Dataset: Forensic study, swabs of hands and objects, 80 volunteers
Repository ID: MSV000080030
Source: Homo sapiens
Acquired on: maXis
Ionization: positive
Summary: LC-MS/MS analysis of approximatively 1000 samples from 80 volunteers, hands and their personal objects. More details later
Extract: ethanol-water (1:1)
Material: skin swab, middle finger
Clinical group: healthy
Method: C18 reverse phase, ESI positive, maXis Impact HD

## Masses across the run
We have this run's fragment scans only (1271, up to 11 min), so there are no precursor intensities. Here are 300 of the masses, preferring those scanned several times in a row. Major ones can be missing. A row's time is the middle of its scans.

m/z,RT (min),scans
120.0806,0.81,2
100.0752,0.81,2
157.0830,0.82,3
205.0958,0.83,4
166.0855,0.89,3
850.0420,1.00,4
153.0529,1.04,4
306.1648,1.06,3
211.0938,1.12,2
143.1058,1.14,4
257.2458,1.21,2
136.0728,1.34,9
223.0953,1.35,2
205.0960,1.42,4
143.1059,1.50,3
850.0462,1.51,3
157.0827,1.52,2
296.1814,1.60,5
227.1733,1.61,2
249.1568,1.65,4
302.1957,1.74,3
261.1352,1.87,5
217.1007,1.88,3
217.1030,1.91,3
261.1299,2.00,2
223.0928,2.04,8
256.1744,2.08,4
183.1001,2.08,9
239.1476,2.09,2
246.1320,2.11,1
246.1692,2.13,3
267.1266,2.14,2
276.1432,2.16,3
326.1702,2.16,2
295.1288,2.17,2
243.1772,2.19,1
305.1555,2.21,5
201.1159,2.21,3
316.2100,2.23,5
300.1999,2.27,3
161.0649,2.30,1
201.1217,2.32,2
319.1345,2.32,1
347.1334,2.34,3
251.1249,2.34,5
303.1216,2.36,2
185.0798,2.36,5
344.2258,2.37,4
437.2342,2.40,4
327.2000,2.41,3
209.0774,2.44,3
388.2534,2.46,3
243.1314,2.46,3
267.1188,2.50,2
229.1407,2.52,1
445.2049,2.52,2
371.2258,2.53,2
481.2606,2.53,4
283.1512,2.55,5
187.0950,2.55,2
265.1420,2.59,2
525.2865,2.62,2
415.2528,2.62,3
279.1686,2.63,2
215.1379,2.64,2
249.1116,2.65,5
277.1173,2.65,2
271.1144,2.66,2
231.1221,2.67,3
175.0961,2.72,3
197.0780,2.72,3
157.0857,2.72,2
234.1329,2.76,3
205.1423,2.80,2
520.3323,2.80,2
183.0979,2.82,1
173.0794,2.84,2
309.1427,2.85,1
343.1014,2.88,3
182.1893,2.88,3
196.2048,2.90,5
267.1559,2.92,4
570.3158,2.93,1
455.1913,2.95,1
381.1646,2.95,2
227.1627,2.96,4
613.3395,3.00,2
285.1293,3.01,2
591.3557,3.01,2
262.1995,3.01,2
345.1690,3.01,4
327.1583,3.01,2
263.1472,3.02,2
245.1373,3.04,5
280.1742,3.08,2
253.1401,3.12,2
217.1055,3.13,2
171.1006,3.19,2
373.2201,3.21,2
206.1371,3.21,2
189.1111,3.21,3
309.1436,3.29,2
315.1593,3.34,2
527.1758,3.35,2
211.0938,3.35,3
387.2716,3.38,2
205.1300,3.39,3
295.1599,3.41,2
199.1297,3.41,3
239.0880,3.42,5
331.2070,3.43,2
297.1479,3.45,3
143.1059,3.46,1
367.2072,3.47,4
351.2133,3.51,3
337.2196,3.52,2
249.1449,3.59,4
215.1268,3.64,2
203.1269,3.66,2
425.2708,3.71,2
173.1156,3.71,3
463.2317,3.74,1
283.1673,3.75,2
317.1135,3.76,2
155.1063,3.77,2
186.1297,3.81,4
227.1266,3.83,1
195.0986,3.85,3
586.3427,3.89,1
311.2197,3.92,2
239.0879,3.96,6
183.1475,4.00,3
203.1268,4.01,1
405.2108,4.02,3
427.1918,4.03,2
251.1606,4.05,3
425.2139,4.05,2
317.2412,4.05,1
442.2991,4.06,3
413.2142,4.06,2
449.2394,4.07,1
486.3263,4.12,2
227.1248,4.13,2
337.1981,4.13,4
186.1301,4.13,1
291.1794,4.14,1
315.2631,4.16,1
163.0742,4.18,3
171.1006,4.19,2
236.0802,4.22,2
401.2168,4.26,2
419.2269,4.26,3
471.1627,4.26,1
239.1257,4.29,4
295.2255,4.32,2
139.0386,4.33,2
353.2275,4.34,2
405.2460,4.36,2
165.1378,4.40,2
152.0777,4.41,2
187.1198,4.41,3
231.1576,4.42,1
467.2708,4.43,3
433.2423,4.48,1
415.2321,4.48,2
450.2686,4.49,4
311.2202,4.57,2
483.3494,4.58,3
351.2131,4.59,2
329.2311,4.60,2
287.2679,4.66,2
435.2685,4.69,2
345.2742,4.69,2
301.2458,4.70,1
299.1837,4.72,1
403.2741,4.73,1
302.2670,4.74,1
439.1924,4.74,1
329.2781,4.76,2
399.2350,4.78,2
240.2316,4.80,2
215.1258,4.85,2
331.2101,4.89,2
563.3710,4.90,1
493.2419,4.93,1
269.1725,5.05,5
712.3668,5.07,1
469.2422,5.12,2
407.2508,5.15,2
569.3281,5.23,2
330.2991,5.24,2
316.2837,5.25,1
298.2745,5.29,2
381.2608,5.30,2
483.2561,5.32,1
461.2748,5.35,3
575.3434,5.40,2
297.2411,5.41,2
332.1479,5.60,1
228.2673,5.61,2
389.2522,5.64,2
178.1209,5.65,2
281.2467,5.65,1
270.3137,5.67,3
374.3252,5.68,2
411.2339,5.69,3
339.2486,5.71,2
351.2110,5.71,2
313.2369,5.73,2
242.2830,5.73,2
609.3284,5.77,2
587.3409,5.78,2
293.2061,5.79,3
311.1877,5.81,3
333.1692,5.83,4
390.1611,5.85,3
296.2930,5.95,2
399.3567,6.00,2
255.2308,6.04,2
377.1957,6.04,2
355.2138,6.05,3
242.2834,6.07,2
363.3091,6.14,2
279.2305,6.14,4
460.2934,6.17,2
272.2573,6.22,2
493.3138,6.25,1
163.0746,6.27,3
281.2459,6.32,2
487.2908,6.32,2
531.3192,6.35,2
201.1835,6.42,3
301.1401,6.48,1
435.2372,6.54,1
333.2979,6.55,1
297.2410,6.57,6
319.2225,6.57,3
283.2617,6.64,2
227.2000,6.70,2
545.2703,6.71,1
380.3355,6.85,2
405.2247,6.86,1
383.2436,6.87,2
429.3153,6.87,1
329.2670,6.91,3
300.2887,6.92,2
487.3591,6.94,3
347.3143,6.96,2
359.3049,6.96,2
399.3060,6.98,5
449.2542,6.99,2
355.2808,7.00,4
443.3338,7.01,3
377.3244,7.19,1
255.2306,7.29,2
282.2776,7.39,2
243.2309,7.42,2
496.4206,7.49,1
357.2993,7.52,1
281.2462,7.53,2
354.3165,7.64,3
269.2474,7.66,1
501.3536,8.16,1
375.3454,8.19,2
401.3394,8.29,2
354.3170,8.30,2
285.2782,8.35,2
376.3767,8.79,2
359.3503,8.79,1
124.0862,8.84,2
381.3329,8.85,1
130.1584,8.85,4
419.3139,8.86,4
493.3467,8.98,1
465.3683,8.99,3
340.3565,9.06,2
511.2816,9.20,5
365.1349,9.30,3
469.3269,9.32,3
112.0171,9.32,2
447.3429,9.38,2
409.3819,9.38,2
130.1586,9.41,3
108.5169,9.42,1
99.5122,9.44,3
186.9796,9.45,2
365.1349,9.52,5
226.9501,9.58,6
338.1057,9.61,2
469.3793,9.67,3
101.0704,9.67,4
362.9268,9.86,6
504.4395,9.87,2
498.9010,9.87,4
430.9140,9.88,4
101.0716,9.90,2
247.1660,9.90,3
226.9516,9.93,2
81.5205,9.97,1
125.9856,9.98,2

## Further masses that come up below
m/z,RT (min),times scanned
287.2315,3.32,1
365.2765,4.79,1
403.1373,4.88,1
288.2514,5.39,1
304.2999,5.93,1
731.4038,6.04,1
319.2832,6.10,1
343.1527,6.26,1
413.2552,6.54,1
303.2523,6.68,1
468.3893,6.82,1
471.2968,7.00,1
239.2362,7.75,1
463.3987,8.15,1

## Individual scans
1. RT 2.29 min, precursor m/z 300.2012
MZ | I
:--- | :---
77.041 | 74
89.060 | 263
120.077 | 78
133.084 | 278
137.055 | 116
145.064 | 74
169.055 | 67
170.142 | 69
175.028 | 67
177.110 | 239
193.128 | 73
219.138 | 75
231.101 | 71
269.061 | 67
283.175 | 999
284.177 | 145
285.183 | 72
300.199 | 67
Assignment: [M+NH4]+ of C12H26O7, probably Hexaethylene glycol, OCCOCCOCCOCCOCCOCCO. This scan alone may not settle the call.
Chance of each structure for C12H26O7 [M+NH4]+: Hexaethylene glycol, OCCOCCOCCOCCOCCOCCO (83%); none of these (17%)
Assigned peaks: 89.060 C4H9O2+ from *CCOCCO; 145.064 C10H9O+; 283.175 C12H27O7+ loss of NH3; 300.199 precursor

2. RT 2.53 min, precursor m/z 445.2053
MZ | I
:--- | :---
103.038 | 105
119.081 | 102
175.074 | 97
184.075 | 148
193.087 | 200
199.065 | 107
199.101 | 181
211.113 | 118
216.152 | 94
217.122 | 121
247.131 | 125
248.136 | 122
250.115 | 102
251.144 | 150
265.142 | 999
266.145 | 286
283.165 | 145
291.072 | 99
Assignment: Tentatively dihydrophaseic acid 4-O-glucoside, CC(C=CC1(O)C2(C)COC1(C)CC(OC1OC(CO)C(O)C(O)C1O)C2)=CC(=O)O or a related isomer (C21H32O10, [M+H]+).

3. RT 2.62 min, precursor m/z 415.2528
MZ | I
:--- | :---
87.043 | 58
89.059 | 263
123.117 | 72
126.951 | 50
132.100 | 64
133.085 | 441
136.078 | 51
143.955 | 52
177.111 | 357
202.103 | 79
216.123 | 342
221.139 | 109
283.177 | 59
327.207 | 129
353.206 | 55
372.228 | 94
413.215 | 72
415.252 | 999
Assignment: [M+H]+ of C18H38O10, probably Nonaethylene glycol, OCCOCCOCCOCCOCCOCCOCCOCCOCCO. Likely class: Organooxygen compounds.
Chance of each structure for C18H38O10 [M+H]+: Nonaethylene glycol, OCCOCCOCCOCCOCCOCCOCCOCCOCCO (80%); OCCOCCOCCOCC(COCCO)COCCOCCOCCO (8%); COCOCOCCCOCOCCCOCOCCCOCCOCCO (4%); none of these (8%)
Assigned peaks: 87.043 C4H7O2+; 89.059 C4H9O2+ from *CCOCCO; 123.117 C9H15+; 133.085 C6H13O3+ from *CCOCCOCCO; 177.111 C8H17O4+ from *CCOCCOCCOCCO; 221.139 C10H21O5+ from *CCOCCOCCOCCOCCO; 415.252 precursor

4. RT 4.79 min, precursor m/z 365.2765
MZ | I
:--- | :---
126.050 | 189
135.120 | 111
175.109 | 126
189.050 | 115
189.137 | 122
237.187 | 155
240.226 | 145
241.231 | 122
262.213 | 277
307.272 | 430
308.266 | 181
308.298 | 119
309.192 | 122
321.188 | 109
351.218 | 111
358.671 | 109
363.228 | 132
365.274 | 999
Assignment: Tentatively Lauramidopropyl betaine, CCCCCCCCCCCC(=O)NCCC[N+](C)(C)CC(=O)[O-] or a related isomer (C19H38N2O3, [M+Na]+).

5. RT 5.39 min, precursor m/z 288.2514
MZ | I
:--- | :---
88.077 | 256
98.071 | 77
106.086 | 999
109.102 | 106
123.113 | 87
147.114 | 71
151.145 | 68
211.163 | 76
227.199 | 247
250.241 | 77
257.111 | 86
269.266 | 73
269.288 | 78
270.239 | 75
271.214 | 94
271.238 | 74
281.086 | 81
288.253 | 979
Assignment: Tentatively Lauryl diethanolamide, CCCCCCCCCCCC(=O)N(CCO)CCO or a related isomer (C16H33NO3, [M+H]+). Likely class: Fatty Acyls.
Assigned peaks: 88.077 C4H10NO+; 106.086 C4H12NO2+; 109.102 C8H13+; 227.199 C14H27O2+ loss of C2H7NO; 288.253 precursor

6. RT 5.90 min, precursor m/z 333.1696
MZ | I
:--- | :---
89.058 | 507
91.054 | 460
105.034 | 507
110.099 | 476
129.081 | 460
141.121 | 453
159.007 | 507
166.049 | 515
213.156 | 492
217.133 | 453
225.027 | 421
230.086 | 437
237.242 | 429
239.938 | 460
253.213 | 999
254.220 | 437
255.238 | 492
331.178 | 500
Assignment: Tentatively C12-ae1s (tentative), CCCCCCCCCCCCOCCOS(=O)(=O)O or a related isomer (C14H30O5S, [M+Na]+). Much of the strong signal is not assigned to this ion.

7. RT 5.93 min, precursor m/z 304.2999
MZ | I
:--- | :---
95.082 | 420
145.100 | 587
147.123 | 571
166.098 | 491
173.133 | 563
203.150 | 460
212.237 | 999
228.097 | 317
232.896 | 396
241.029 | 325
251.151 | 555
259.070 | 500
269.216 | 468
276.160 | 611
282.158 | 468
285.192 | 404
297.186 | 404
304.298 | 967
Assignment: Tentatively Benzododecinium, CCCCCCCCCCCC[N+](C)(C)Cc1ccccc1 or a related isomer (C21H38N, [M]+). Much of the strong signal is not assigned to this ion.

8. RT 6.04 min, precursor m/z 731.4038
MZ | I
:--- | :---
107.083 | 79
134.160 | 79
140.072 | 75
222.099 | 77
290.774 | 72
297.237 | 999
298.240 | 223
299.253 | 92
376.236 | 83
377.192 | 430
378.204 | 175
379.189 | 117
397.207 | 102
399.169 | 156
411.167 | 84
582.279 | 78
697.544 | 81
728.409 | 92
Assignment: Tentatively 2-(2-dodecoxyethoxy)ethyl hydrogen sulfate, CCCCCCCCCCCCOCCOCCOS(=O)(=O)O or a related isomer (C16H34O6S, [2M+Na]+). Likely class: Organic sulfuric acids and derivatives. This ion alone may not settle the call.
Assigned peaks: 297.237 C16H34NaO3+; 411.167 C15H32NaO9S+

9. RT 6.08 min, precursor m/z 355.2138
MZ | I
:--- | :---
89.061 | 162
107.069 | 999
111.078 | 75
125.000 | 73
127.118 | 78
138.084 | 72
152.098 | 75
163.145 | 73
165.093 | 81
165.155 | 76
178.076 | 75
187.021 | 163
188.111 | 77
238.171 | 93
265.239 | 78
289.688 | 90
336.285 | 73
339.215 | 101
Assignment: Elutes with scan 8, and the two masses fit one molecule, C16H34O6S, as [2M+Na]+ there and [M+H]+ here. [M+H]+ of C16H34O6S; probably 2-(2-dodecoxyethoxy)ethyl hydrogen sulfate, CCCCCCCCCCCCOCCOCCOS(=O)(=O)O or a near isomer. Likely class: Organic sulfuric acids and derivatives. This scan alone may not settle the call.
Assigned peaks: 107.069 C4H11O3+

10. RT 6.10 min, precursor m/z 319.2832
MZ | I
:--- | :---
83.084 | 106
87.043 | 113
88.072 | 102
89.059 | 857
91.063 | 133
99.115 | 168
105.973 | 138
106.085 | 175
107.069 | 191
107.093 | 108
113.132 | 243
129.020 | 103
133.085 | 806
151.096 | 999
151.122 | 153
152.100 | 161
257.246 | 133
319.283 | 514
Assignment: Tentatively Triethylene Glycol Monododecyl Ether, CCCCCCCCCCCCOCCOCCOCCO or a related isomer (C18H38O4, [M+H]+). Likely class: Organooxygen compounds.
Chance of each structure for C18H38O4 [M+H]+: Triethylene Glycol Monododecyl Ether, CCCCCCCCCCCCOCCOCCOCCO (15%); 2-[2-[2-(4-methylundecoxy)ethoxy]ethoxy]ethanol, CCCCCCCC(C)CCCOCCOCCOCCO (3%); none of these (82%)
Assigned peaks: 87.043 C4H7O2+; 107.069 C4H11O3+; 113.132 C8H17+; 151.096 C6H15O4+; 257.246 C16H33O2+ loss of C2H6O2; 319.283 precursor

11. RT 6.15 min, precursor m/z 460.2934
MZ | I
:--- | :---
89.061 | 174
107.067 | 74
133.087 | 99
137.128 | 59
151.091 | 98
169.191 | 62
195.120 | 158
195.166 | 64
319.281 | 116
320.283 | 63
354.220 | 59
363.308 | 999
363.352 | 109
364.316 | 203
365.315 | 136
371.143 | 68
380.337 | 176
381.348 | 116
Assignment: Tentatively CCCCCCCCCCCCOCCOCCOCCOCCOS(=O)(=O)O or a related isomer (C20H42O8S, [M+NH4]+). Likely class: Organic sulfuric acids and derivatives. This scan alone may not settle the call.
Assigned peaks: 195.120 C12H19S+; 319.281 C18H39O4+; 363.308 C20H43O5+ loss of H3NO3S

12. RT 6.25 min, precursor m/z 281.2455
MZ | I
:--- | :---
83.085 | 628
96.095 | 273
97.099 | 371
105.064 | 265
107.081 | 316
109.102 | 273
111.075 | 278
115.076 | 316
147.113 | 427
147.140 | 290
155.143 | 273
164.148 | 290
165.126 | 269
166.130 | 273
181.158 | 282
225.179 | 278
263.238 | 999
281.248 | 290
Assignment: Tentatively the lipid FA 18:2 (C18H32O2, [M+H]+). Much of the strong signal is not assigned to this ion.

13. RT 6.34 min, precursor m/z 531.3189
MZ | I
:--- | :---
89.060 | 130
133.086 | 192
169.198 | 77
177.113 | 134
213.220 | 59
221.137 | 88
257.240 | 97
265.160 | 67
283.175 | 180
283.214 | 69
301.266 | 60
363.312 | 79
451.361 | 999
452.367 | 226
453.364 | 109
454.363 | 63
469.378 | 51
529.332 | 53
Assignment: Tentatively CCCCCCCCCCCCOCCOCCOCCOCCOCCOCCOS(=O)(=O)O or a related isomer (C24H50O10S, [M+H]+). Likely class: Organic sulfuric acids and derivatives.
Assigned peaks: 89.060 C4H9O2+; 133.086 C6H13O3+; 177.113 C8H17O4+; 213.220 C14H29O+; 265.160 C16H25OS+; 283.175 C12H27O7+; 451.361 C24H51O7+ loss of SO3

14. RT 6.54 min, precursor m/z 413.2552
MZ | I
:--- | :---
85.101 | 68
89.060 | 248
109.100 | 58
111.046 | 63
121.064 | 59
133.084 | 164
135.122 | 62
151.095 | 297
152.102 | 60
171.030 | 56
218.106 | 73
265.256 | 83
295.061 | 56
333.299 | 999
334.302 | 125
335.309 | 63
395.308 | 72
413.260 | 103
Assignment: [M+H]+ of C19H40O7S; probably 2-[2-(2-tridecoxyethoxy)ethoxy]ethyl hydrogen sulfate, CCCCCCCCCCCCCOCCOCCOCCOS(=O)(=O)O or a near isomer.
Assigned peaks: 85.101 C6H13+; 89.060 C4H9O2+; 109.100 C8H13+; 121.064 C8H9O+; 333.299 C19H41O4+ loss of SO3; 413.260 precursor

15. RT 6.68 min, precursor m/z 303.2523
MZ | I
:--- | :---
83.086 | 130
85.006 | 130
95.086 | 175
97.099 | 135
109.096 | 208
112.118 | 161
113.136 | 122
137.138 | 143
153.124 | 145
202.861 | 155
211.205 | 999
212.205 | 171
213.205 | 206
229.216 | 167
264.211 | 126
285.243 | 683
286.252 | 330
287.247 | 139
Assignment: Tentatively the lipid MG 14:0 (C17H34O4, [M+H]+).

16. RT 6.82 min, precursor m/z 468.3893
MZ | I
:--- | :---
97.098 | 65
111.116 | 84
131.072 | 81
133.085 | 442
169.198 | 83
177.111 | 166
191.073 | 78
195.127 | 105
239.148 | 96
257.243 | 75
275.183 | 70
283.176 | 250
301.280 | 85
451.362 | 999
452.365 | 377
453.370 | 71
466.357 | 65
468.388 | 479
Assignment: Tentatively Hexaethylene glycol monododecyl ether, CCCCCCCCCCCCOCCOCCOCCOCCOCCOCCO or a related isomer (C24H50O7, [M+NH4]+). Likely class: Organooxygen compounds.
Assigned peaks: 111.116 C8H15+; 239.148 C10H23O6+; 283.176 C12H27O7+; 451.362 C24H51O7+ loss of NH3; 468.388 precursor

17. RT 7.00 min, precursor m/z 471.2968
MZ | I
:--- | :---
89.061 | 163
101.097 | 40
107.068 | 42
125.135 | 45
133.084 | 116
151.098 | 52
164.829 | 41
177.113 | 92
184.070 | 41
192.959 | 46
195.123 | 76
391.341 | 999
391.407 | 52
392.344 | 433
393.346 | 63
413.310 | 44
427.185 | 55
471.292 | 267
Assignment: Tentatively CCCCCCCCCCCCCCOCCOCCOCCOCCOS(=O)(=O)O or a related isomer (C22H46O8S, [M+H]+). Likely class: Organic sulfuric acids and derivatives. This scan alone may not settle the call.
Assigned peaks: 101.097 C6H13O+; 195.123 C8H19O5+; 391.341 C22H47O5+ loss of SO3; 471.292 precursor

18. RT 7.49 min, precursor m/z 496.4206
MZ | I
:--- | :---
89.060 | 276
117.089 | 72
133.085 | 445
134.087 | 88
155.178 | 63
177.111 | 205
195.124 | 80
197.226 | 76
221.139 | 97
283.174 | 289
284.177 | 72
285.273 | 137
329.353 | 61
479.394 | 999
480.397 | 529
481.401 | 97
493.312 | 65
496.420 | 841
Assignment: Tentatively 3,6,9,12,15,18-Hexaoxadotriacontan-1-ol, CCCCCCCCCCCCCCOCCOCCOCCOCCOCCOCCO or a related isomer (C26H54O7, [M+NH4]+). Likely class: Organooxygen compounds.
Assigned peaks: 155.178 C11H23+; 195.124 C8H19O5+; 197.226 C14H29+; 283.174 C12H27O7+; 479.394 C26H55O7+ loss of NH3; 496.420 precursor

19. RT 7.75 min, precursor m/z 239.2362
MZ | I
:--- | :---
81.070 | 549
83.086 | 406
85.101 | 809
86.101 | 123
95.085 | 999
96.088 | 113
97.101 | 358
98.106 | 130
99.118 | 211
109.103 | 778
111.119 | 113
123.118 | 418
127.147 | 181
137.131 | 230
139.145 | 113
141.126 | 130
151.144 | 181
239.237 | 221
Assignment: Tentatively Palmitic acid, CCCCCCCCCCCCCCCC(=O)O or a related isomer (C16H32O2, [M+H-H2O]+).
Assigned peaks: 81.070 C6H9+; 83.086 C6H11+; 85.101 C6H13+; 95.085 C7H11+; 97.101 C7H13+; 99.118 C7H15+; 137.131 C10H17+; 141.126 C9H17O+ loss of C7H14; 239.237 precursor

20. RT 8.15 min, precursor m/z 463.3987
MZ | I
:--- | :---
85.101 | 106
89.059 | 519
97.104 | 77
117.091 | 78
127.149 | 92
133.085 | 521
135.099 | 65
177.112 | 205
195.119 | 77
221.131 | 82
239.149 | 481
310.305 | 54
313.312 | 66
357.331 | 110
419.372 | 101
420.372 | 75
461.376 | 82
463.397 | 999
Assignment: Tentatively 2-[2-[2-[2-(2-hexadecoxyethoxy)ethoxy]ethoxy]ethoxy]ethanol, CCCCCCCCCCCCCCCCOCCOCCOCCOCCOCCO or a related isomer (C26H54O6, [M+H]+). Likely class: Organooxygen compounds.
Chance of each structure for C26H54O6 [M+H]+: 2-[2-[2-[2-(2-hexadecoxyethoxy)ethoxy]ethoxy]ethoxy]ethanol, CCCCCCCCCCCCCCCCOCCOCCOCCOCCOCCO (42%); none of these (58%)
Assigned peaks: 85.101 C6H13+; 117.091 C6H13O2+; 127.149 C9H19+; 239.149 C10H23O6+; 419.372 C24H51O5+ loss of C2H4O; 463.397 precursor

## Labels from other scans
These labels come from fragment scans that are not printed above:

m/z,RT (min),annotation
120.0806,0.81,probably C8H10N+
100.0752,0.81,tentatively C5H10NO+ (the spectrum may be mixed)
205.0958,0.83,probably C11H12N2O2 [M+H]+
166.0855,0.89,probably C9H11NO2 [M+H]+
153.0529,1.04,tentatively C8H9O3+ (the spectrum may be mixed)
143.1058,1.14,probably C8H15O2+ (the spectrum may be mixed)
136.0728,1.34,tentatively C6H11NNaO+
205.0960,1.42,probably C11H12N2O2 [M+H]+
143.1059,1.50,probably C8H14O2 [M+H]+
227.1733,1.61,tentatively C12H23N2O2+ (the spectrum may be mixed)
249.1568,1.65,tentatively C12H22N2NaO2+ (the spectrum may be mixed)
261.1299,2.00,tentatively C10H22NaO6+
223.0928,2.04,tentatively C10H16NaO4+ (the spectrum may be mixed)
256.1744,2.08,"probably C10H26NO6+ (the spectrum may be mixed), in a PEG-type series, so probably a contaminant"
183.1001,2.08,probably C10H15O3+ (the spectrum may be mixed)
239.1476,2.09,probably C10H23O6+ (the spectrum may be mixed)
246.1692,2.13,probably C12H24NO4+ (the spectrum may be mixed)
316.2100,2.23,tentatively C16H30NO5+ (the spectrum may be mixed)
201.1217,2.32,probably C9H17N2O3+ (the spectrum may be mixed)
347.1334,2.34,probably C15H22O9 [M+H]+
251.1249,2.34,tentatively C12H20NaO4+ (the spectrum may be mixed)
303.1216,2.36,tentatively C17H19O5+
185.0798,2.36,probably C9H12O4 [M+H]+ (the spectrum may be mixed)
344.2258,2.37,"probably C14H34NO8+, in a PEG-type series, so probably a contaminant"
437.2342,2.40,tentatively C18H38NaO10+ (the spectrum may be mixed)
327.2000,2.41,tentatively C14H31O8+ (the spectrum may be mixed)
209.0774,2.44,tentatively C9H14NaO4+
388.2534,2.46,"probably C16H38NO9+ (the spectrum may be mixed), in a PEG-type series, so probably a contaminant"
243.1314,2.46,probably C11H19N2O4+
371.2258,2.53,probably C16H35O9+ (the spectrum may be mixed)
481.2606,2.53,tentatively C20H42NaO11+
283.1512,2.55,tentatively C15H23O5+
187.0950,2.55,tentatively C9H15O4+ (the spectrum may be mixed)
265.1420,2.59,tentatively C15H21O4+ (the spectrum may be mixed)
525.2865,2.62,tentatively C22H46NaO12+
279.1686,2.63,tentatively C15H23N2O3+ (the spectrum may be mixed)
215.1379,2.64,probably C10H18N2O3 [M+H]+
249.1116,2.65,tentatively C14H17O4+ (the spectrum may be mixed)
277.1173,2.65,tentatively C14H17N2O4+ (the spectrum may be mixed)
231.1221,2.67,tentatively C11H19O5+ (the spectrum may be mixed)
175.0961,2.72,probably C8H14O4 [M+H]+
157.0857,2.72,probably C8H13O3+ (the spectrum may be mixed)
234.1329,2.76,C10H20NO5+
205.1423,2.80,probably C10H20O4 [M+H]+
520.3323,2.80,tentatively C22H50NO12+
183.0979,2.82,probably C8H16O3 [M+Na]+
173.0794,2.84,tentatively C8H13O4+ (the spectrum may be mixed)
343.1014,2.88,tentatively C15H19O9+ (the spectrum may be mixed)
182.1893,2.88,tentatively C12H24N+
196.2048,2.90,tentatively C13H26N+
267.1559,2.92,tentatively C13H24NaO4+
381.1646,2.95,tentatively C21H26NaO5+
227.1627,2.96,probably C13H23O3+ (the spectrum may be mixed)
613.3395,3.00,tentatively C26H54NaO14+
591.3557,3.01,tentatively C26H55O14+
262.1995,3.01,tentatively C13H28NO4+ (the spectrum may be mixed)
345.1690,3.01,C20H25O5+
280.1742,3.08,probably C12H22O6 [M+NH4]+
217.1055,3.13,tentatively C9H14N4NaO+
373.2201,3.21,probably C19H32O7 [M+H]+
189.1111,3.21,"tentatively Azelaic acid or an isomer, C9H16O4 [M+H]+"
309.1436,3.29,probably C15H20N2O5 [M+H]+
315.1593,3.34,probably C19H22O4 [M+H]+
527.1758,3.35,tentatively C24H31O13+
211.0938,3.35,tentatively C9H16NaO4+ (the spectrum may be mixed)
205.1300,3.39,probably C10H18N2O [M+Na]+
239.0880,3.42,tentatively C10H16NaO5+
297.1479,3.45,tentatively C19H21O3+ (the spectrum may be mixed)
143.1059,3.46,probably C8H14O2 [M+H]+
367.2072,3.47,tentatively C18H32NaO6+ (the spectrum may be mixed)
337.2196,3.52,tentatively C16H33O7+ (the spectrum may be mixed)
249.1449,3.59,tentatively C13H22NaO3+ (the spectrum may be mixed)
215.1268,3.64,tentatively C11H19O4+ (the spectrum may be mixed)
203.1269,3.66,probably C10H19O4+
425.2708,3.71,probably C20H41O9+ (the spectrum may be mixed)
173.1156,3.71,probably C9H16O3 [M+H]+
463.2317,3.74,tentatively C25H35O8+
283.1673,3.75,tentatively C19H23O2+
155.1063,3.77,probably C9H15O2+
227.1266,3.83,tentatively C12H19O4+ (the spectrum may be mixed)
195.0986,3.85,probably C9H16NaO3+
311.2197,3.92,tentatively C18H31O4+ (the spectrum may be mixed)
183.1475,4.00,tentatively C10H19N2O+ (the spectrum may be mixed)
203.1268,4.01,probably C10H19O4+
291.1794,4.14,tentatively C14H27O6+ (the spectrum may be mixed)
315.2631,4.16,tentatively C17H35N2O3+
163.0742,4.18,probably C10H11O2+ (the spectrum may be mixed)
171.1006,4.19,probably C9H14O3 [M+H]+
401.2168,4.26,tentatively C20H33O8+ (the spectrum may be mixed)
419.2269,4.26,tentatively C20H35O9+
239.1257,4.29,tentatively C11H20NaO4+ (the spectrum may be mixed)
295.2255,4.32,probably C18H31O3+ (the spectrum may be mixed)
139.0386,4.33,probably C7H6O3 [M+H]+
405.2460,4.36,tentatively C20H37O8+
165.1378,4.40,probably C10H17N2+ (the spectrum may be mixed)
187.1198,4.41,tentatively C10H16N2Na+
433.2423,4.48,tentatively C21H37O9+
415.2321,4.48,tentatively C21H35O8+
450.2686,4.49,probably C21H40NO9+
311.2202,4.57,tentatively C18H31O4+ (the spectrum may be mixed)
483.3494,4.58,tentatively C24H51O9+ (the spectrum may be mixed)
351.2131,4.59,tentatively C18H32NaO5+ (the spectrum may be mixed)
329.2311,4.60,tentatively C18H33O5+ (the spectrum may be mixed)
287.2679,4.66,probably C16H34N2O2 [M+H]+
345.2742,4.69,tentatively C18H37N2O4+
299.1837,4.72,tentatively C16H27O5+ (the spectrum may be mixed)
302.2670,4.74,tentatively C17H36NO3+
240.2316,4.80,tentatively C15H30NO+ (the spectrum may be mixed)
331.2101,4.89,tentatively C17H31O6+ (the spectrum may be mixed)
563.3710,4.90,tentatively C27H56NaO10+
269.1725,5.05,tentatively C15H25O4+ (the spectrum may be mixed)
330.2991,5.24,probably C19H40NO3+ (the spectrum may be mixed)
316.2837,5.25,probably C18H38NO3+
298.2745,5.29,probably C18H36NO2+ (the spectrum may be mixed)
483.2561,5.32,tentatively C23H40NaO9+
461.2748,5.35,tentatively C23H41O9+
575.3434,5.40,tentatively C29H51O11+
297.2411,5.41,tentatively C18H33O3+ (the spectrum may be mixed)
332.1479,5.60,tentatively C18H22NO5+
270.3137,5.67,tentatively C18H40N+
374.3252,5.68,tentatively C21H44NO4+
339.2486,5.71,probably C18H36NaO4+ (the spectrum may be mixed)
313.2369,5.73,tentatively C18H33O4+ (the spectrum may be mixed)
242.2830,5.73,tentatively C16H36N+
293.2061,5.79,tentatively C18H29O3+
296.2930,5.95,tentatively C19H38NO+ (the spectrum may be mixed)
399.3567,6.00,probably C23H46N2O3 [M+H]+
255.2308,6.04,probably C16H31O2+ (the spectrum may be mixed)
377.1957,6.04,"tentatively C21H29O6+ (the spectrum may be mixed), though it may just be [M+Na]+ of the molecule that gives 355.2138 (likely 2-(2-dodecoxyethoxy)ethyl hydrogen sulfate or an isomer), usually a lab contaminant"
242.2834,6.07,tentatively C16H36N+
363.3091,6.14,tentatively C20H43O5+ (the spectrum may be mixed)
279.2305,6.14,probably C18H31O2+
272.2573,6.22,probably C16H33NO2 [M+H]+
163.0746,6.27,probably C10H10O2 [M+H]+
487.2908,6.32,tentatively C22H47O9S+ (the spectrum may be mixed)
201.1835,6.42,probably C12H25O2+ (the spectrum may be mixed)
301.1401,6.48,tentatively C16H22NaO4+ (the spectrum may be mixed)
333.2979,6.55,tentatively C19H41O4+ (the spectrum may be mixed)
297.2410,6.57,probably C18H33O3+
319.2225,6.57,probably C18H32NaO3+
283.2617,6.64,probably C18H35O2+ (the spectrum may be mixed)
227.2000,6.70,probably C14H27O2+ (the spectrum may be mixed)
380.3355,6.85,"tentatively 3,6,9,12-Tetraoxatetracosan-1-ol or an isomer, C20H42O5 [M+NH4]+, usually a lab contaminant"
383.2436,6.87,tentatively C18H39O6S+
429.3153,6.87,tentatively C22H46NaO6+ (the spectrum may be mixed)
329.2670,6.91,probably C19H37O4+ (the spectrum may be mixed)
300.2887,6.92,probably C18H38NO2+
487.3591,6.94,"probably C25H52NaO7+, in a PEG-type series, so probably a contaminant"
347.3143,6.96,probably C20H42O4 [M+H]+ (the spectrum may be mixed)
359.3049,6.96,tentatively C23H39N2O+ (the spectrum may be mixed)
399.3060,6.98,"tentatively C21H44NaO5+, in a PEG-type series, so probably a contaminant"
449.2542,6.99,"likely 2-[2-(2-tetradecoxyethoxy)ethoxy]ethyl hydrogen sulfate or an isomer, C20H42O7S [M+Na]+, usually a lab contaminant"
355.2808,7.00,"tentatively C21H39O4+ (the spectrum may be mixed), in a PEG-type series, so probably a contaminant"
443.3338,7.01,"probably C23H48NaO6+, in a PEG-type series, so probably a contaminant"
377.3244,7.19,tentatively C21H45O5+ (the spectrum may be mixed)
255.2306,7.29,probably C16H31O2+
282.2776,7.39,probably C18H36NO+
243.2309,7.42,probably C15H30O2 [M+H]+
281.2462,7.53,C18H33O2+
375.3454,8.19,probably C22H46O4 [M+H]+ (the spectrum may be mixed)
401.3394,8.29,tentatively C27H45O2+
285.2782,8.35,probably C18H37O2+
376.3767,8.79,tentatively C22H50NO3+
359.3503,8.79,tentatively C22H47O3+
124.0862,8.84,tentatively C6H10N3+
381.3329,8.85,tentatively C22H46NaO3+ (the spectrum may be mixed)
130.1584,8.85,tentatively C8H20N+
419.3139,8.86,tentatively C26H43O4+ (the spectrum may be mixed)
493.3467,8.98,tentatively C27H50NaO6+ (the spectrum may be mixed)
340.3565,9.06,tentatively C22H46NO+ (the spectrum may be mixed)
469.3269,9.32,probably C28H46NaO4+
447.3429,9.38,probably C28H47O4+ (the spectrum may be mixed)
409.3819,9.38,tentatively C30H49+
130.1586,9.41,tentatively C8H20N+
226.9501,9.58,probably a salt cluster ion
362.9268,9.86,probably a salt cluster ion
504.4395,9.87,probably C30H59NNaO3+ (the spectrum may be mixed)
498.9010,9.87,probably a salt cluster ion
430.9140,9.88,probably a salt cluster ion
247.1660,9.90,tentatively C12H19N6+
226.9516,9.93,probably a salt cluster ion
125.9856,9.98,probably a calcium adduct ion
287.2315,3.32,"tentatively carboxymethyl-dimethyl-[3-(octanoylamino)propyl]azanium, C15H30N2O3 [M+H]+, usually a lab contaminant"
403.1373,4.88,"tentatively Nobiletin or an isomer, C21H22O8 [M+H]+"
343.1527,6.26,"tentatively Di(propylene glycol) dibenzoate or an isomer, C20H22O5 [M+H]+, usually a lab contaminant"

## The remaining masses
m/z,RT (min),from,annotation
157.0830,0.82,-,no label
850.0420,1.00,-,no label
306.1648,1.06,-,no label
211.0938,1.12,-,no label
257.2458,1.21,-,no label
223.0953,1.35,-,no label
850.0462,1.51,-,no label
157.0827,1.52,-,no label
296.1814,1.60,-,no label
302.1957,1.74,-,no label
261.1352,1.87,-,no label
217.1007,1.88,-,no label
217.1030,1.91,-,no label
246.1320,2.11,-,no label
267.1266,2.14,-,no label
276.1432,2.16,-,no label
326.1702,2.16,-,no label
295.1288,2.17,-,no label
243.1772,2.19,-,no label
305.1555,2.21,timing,"probably [M+Na]+ of the molecule that gives 300.1999 (likely Hexaethylene glycol), usually a lab contaminant"
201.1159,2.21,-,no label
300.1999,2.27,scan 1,"likely Hexaethylene glycol, C12H26O7 [M+NH4]+, usually a lab contaminant"
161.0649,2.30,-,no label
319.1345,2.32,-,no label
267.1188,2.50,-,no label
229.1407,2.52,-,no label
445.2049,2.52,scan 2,"tentatively dihydrophaseic acid 4-O-glucoside or an isomer, C21H32O10 [M+H]+"
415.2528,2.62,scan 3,"likely Nonaethylene glycol, C18H38O10 [M+H]+, usually a lab contaminant"
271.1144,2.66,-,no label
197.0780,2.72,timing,probably [M+Na]+ of the molecule that gives 175.0961 (C8H14O4)
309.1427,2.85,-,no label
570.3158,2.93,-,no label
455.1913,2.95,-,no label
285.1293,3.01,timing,probably [M+Na]+ of the molecule that gives 280.1742 (C12H22O6)
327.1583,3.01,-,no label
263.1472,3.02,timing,probably [M+H]+ of the molecule that gives 280.1742 (C12H22O6)
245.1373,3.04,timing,probably [M+H-H2O]+ of the molecule that gives 280.1742 (C12H22O6)
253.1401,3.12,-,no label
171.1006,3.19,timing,probably [M+H-H2O]+ of the molecule that gives 189.1111 (tentatively Azelaic acid or an isomer)
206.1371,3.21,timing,probably [M+NH4]+ of the molecule that gives 189.1111 (tentatively Azelaic acid or an isomer)
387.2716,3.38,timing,probably [2M+Na]+ of the molecule that gives 205.1300 (C10H18N2O)
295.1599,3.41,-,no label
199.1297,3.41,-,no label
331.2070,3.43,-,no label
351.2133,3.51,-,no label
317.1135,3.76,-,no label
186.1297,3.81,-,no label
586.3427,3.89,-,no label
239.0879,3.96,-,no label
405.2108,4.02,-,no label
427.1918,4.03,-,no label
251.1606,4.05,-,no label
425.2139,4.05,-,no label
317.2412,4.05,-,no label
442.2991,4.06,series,"probably an ethoxylated polymer, one of a series with steps of C2H4O"
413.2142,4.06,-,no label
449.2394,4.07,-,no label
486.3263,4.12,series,"probably an ethoxylated polymer, one of a series with steps of C2H4O"
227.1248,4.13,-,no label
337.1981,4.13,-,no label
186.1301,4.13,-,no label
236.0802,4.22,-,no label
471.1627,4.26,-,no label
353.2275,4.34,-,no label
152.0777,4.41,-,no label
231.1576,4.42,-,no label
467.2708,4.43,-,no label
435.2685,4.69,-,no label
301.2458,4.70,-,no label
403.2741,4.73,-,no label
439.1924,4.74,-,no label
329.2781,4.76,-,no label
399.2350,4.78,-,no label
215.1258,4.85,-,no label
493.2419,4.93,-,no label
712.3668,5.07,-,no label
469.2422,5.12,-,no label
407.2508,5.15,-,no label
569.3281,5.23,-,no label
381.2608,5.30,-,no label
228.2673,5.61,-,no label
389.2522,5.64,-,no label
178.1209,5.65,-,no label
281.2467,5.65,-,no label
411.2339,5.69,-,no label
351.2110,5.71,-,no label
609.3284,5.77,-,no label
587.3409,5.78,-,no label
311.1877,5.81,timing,"probably [M+H]+ of the molecule that gives 333.1692 (tentatively C12-ae1s (tentative) or an isomer), usually a lab contaminant"
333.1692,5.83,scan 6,"tentatively C12-ae1s (tentative) or an isomer, C14H30O5S [M+Na]+ (the spectrum may be mixed), usually a lab contaminant"
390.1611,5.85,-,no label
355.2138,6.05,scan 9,"likely 2-(2-dodecoxyethoxy)ethyl hydrogen sulfate or an isomer, C16H34O6S [M+H]+, usually a lab contaminant"
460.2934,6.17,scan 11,"tentatively CCCCCCCCCCCCOCCOCCOCCOCCOS(=O)(=O)O or an isomer, C20H42O8S [M+NH4]+, usually a lab contaminant"
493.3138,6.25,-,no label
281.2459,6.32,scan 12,"tentatively FA 18:2, C18H32O2 [M+H]+ (the spectrum may be mixed)"
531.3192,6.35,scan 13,"tentatively CCCCCCCCCCCCOCCOCCOCCOCCOCCOCCOS(=O)(=O)O or an isomer, C24H50O10S [M+H]+, usually a lab contaminant"
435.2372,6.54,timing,"probably [M+Na]+ of the molecule that gives 413.2552 (C19H40O7S), usually a lab contaminant"
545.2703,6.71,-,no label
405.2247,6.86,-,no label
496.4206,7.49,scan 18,"tentatively 3,6,9,12,15,18-Hexaoxadotriacontan-1-ol or an isomer, C26H54O7 [M+NH4]+, usually a lab contaminant"
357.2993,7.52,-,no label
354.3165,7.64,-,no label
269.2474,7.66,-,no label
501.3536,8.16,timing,"probably [M+K]+ of the molecule that gives 463.3987 (C26H54O6), usually a lab contaminant"
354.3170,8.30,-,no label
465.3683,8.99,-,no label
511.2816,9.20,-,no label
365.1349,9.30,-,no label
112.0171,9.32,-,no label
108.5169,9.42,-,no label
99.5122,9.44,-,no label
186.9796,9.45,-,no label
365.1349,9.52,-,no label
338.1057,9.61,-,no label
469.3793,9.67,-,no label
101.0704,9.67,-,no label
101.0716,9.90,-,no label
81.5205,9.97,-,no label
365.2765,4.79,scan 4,"tentatively Lauramidopropyl betaine or an isomer, C19H38N2O3 [M+Na]+, usually a lab contaminant"
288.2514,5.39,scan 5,"tentatively Lauryl diethanolamide or an isomer, C16H33NO3 [M+H]+, usually a lab contaminant"
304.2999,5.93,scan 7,"tentatively Benzododecinium or an isomer, C21H38N [M]+ (the spectrum may be mixed), usually a lab contaminant"
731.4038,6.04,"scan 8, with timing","probably [2M+Na]+ of the molecule that gives 355.2138 (likely 2-(2-dodecoxyethoxy)ethyl hydrogen sulfate or an isomer), usually a lab contaminant"
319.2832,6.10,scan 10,"tentatively Triethylene Glycol Monododecyl Ether or an isomer, C18H38O4 [M+H]+, usually a lab contaminant"
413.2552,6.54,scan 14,"likely 2-[2-(2-tridecoxyethoxy)ethoxy]ethyl hydrogen sulfate or an isomer, C19H40O7S [M+H]+, usually a lab contaminant"
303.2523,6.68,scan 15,"tentatively MG 14:0, C17H34O4 [M+H]+"
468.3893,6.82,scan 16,"tentatively Hexaethylene glycol monododecyl ether or an isomer, C24H50O7 [M+NH4]+, usually a lab contaminant"
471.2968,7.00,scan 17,"tentatively CCCCCCCCCCCCCCOCCOCCOCCOCCOS(=O)(=O)O or an isomer, C22H46O8S [M+H]+, usually a lab contaminant"
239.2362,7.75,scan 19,"tentatively Palmitic acid or an isomer, C16H32O2 [M+H-H2O]+"
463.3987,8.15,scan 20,"tentatively 2-[2-[2-[2-(2-hexadecoxyethoxy)ethoxy]ethoxy]ethoxy]ethanol or an isomer, C26H54O6 [M+H]+, usually a lab contaminant"

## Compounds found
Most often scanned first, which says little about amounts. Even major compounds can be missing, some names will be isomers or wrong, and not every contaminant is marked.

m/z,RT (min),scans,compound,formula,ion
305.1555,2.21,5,"likely Hexaethylene glycol, usually a lab contaminant",C12H26O7,probably [M+Na]+
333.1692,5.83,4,"tentatively C12-ae1s (tentative) or an isomer (the spectrum may be mixed), usually a lab contaminant",C14H30O5S,[M+Na]+
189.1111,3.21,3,tentatively Azelaic acid or an isomer,C9H16O4,[M+H]+
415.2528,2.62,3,"likely Nonaethylene glycol, usually a lab contaminant",C18H38O10,[M+H]+
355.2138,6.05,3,"likely 2-(2-dodecoxyethoxy)ethyl hydrogen sulfate or an isomer, usually a lab contaminant",C16H34O6S,[M+H]+
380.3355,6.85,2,"tentatively 3,6,9,12-Tetraoxatetracosan-1-ol or an isomer, usually a lab contaminant",C20H42O5,[M+NH4]+
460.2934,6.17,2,"tentatively CCCCCCCCCCCCOCCOCCOCCOCCOS(=O)(=O)O or an isomer, usually a lab contaminant",C20H42O8S,[M+NH4]+
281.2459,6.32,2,tentatively FA 18:2 (the spectrum may be mixed),C18H32O2,[M+H]+
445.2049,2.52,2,tentatively dihydrophaseic acid 4-O-glucoside or an isomer,C21H32O10,[M+H]+
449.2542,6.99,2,"likely 2-[2-(2-tetradecoxyethoxy)ethoxy]ethyl hydrogen sulfate or an isomer, usually a lab contaminant",C20H42O7S,[M+Na]+
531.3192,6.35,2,"tentatively CCCCCCCCCCCCOCCOCCOCCOCCOCCOCCOS(=O)(=O)O or an isomer, usually a lab contaminant",C24H50O10S,[M+H]+
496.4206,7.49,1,"tentatively 3,6,9,12,15,18-Hexaoxadotriacontan-1-ol or an isomer, usually a lab contaminant",C26H54O7,[M+NH4]+
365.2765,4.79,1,"tentatively Lauramidopropyl betaine or an isomer, usually a lab contaminant",C19H38N2O3,[M+Na]+
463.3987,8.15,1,"tentatively 2-[2-[2-[2-(2-hexadecoxyethoxy)ethoxy]ethoxy]ethoxy]ethanol or an isomer, usually a lab contaminant",C26H54O6,[M+H]+
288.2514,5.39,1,"tentatively Lauryl diethanolamide or an isomer, usually a lab contaminant",C16H33NO3,[M+H]+
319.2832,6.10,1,"tentatively Triethylene Glycol Monododecyl Ether or an isomer, usually a lab contaminant",C18H38O4,[M+H]+
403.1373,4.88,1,tentatively Nobiletin or an isomer,C21H22O8,[M+H]+
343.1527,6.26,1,"tentatively Di(propylene glycol) dibenzoate or an isomer, usually a lab contaminant",C20H22O5,[M+H]+
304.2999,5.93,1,"tentatively Benzododecinium or an isomer (the spectrum may be mixed), usually a lab contaminant",C21H38N,[M]+
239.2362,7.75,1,tentatively Palmitic acid or an isomer,C16H32O2,[M+H-H2O]+
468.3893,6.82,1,"tentatively Hexaethylene glycol monododecyl ether or an isomer, usually a lab contaminant",C24H50O7,[M+NH4]+
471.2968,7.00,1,"tentatively CCCCCCCCCCCCCCOCCOCCOCCOCCOS(=O)(=O)O or an isomer, usually a lab contaminant",C22H46O8S,[M+H]+
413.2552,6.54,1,"likely 2-[2-(2-tridecoxyethoxy)ethoxy]ethyl hydrogen sulfate or an isomer, usually a lab contaminant",C19H40O7S,[M+H]+
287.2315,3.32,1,"tentatively carboxymethyl-dimethyl-[3-(octanoylamino)propyl]azanium, usually a lab contaminant",C15H30N2O3,[M+H]+
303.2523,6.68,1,tentatively MG 14:0,C17H34O4,[M+H]+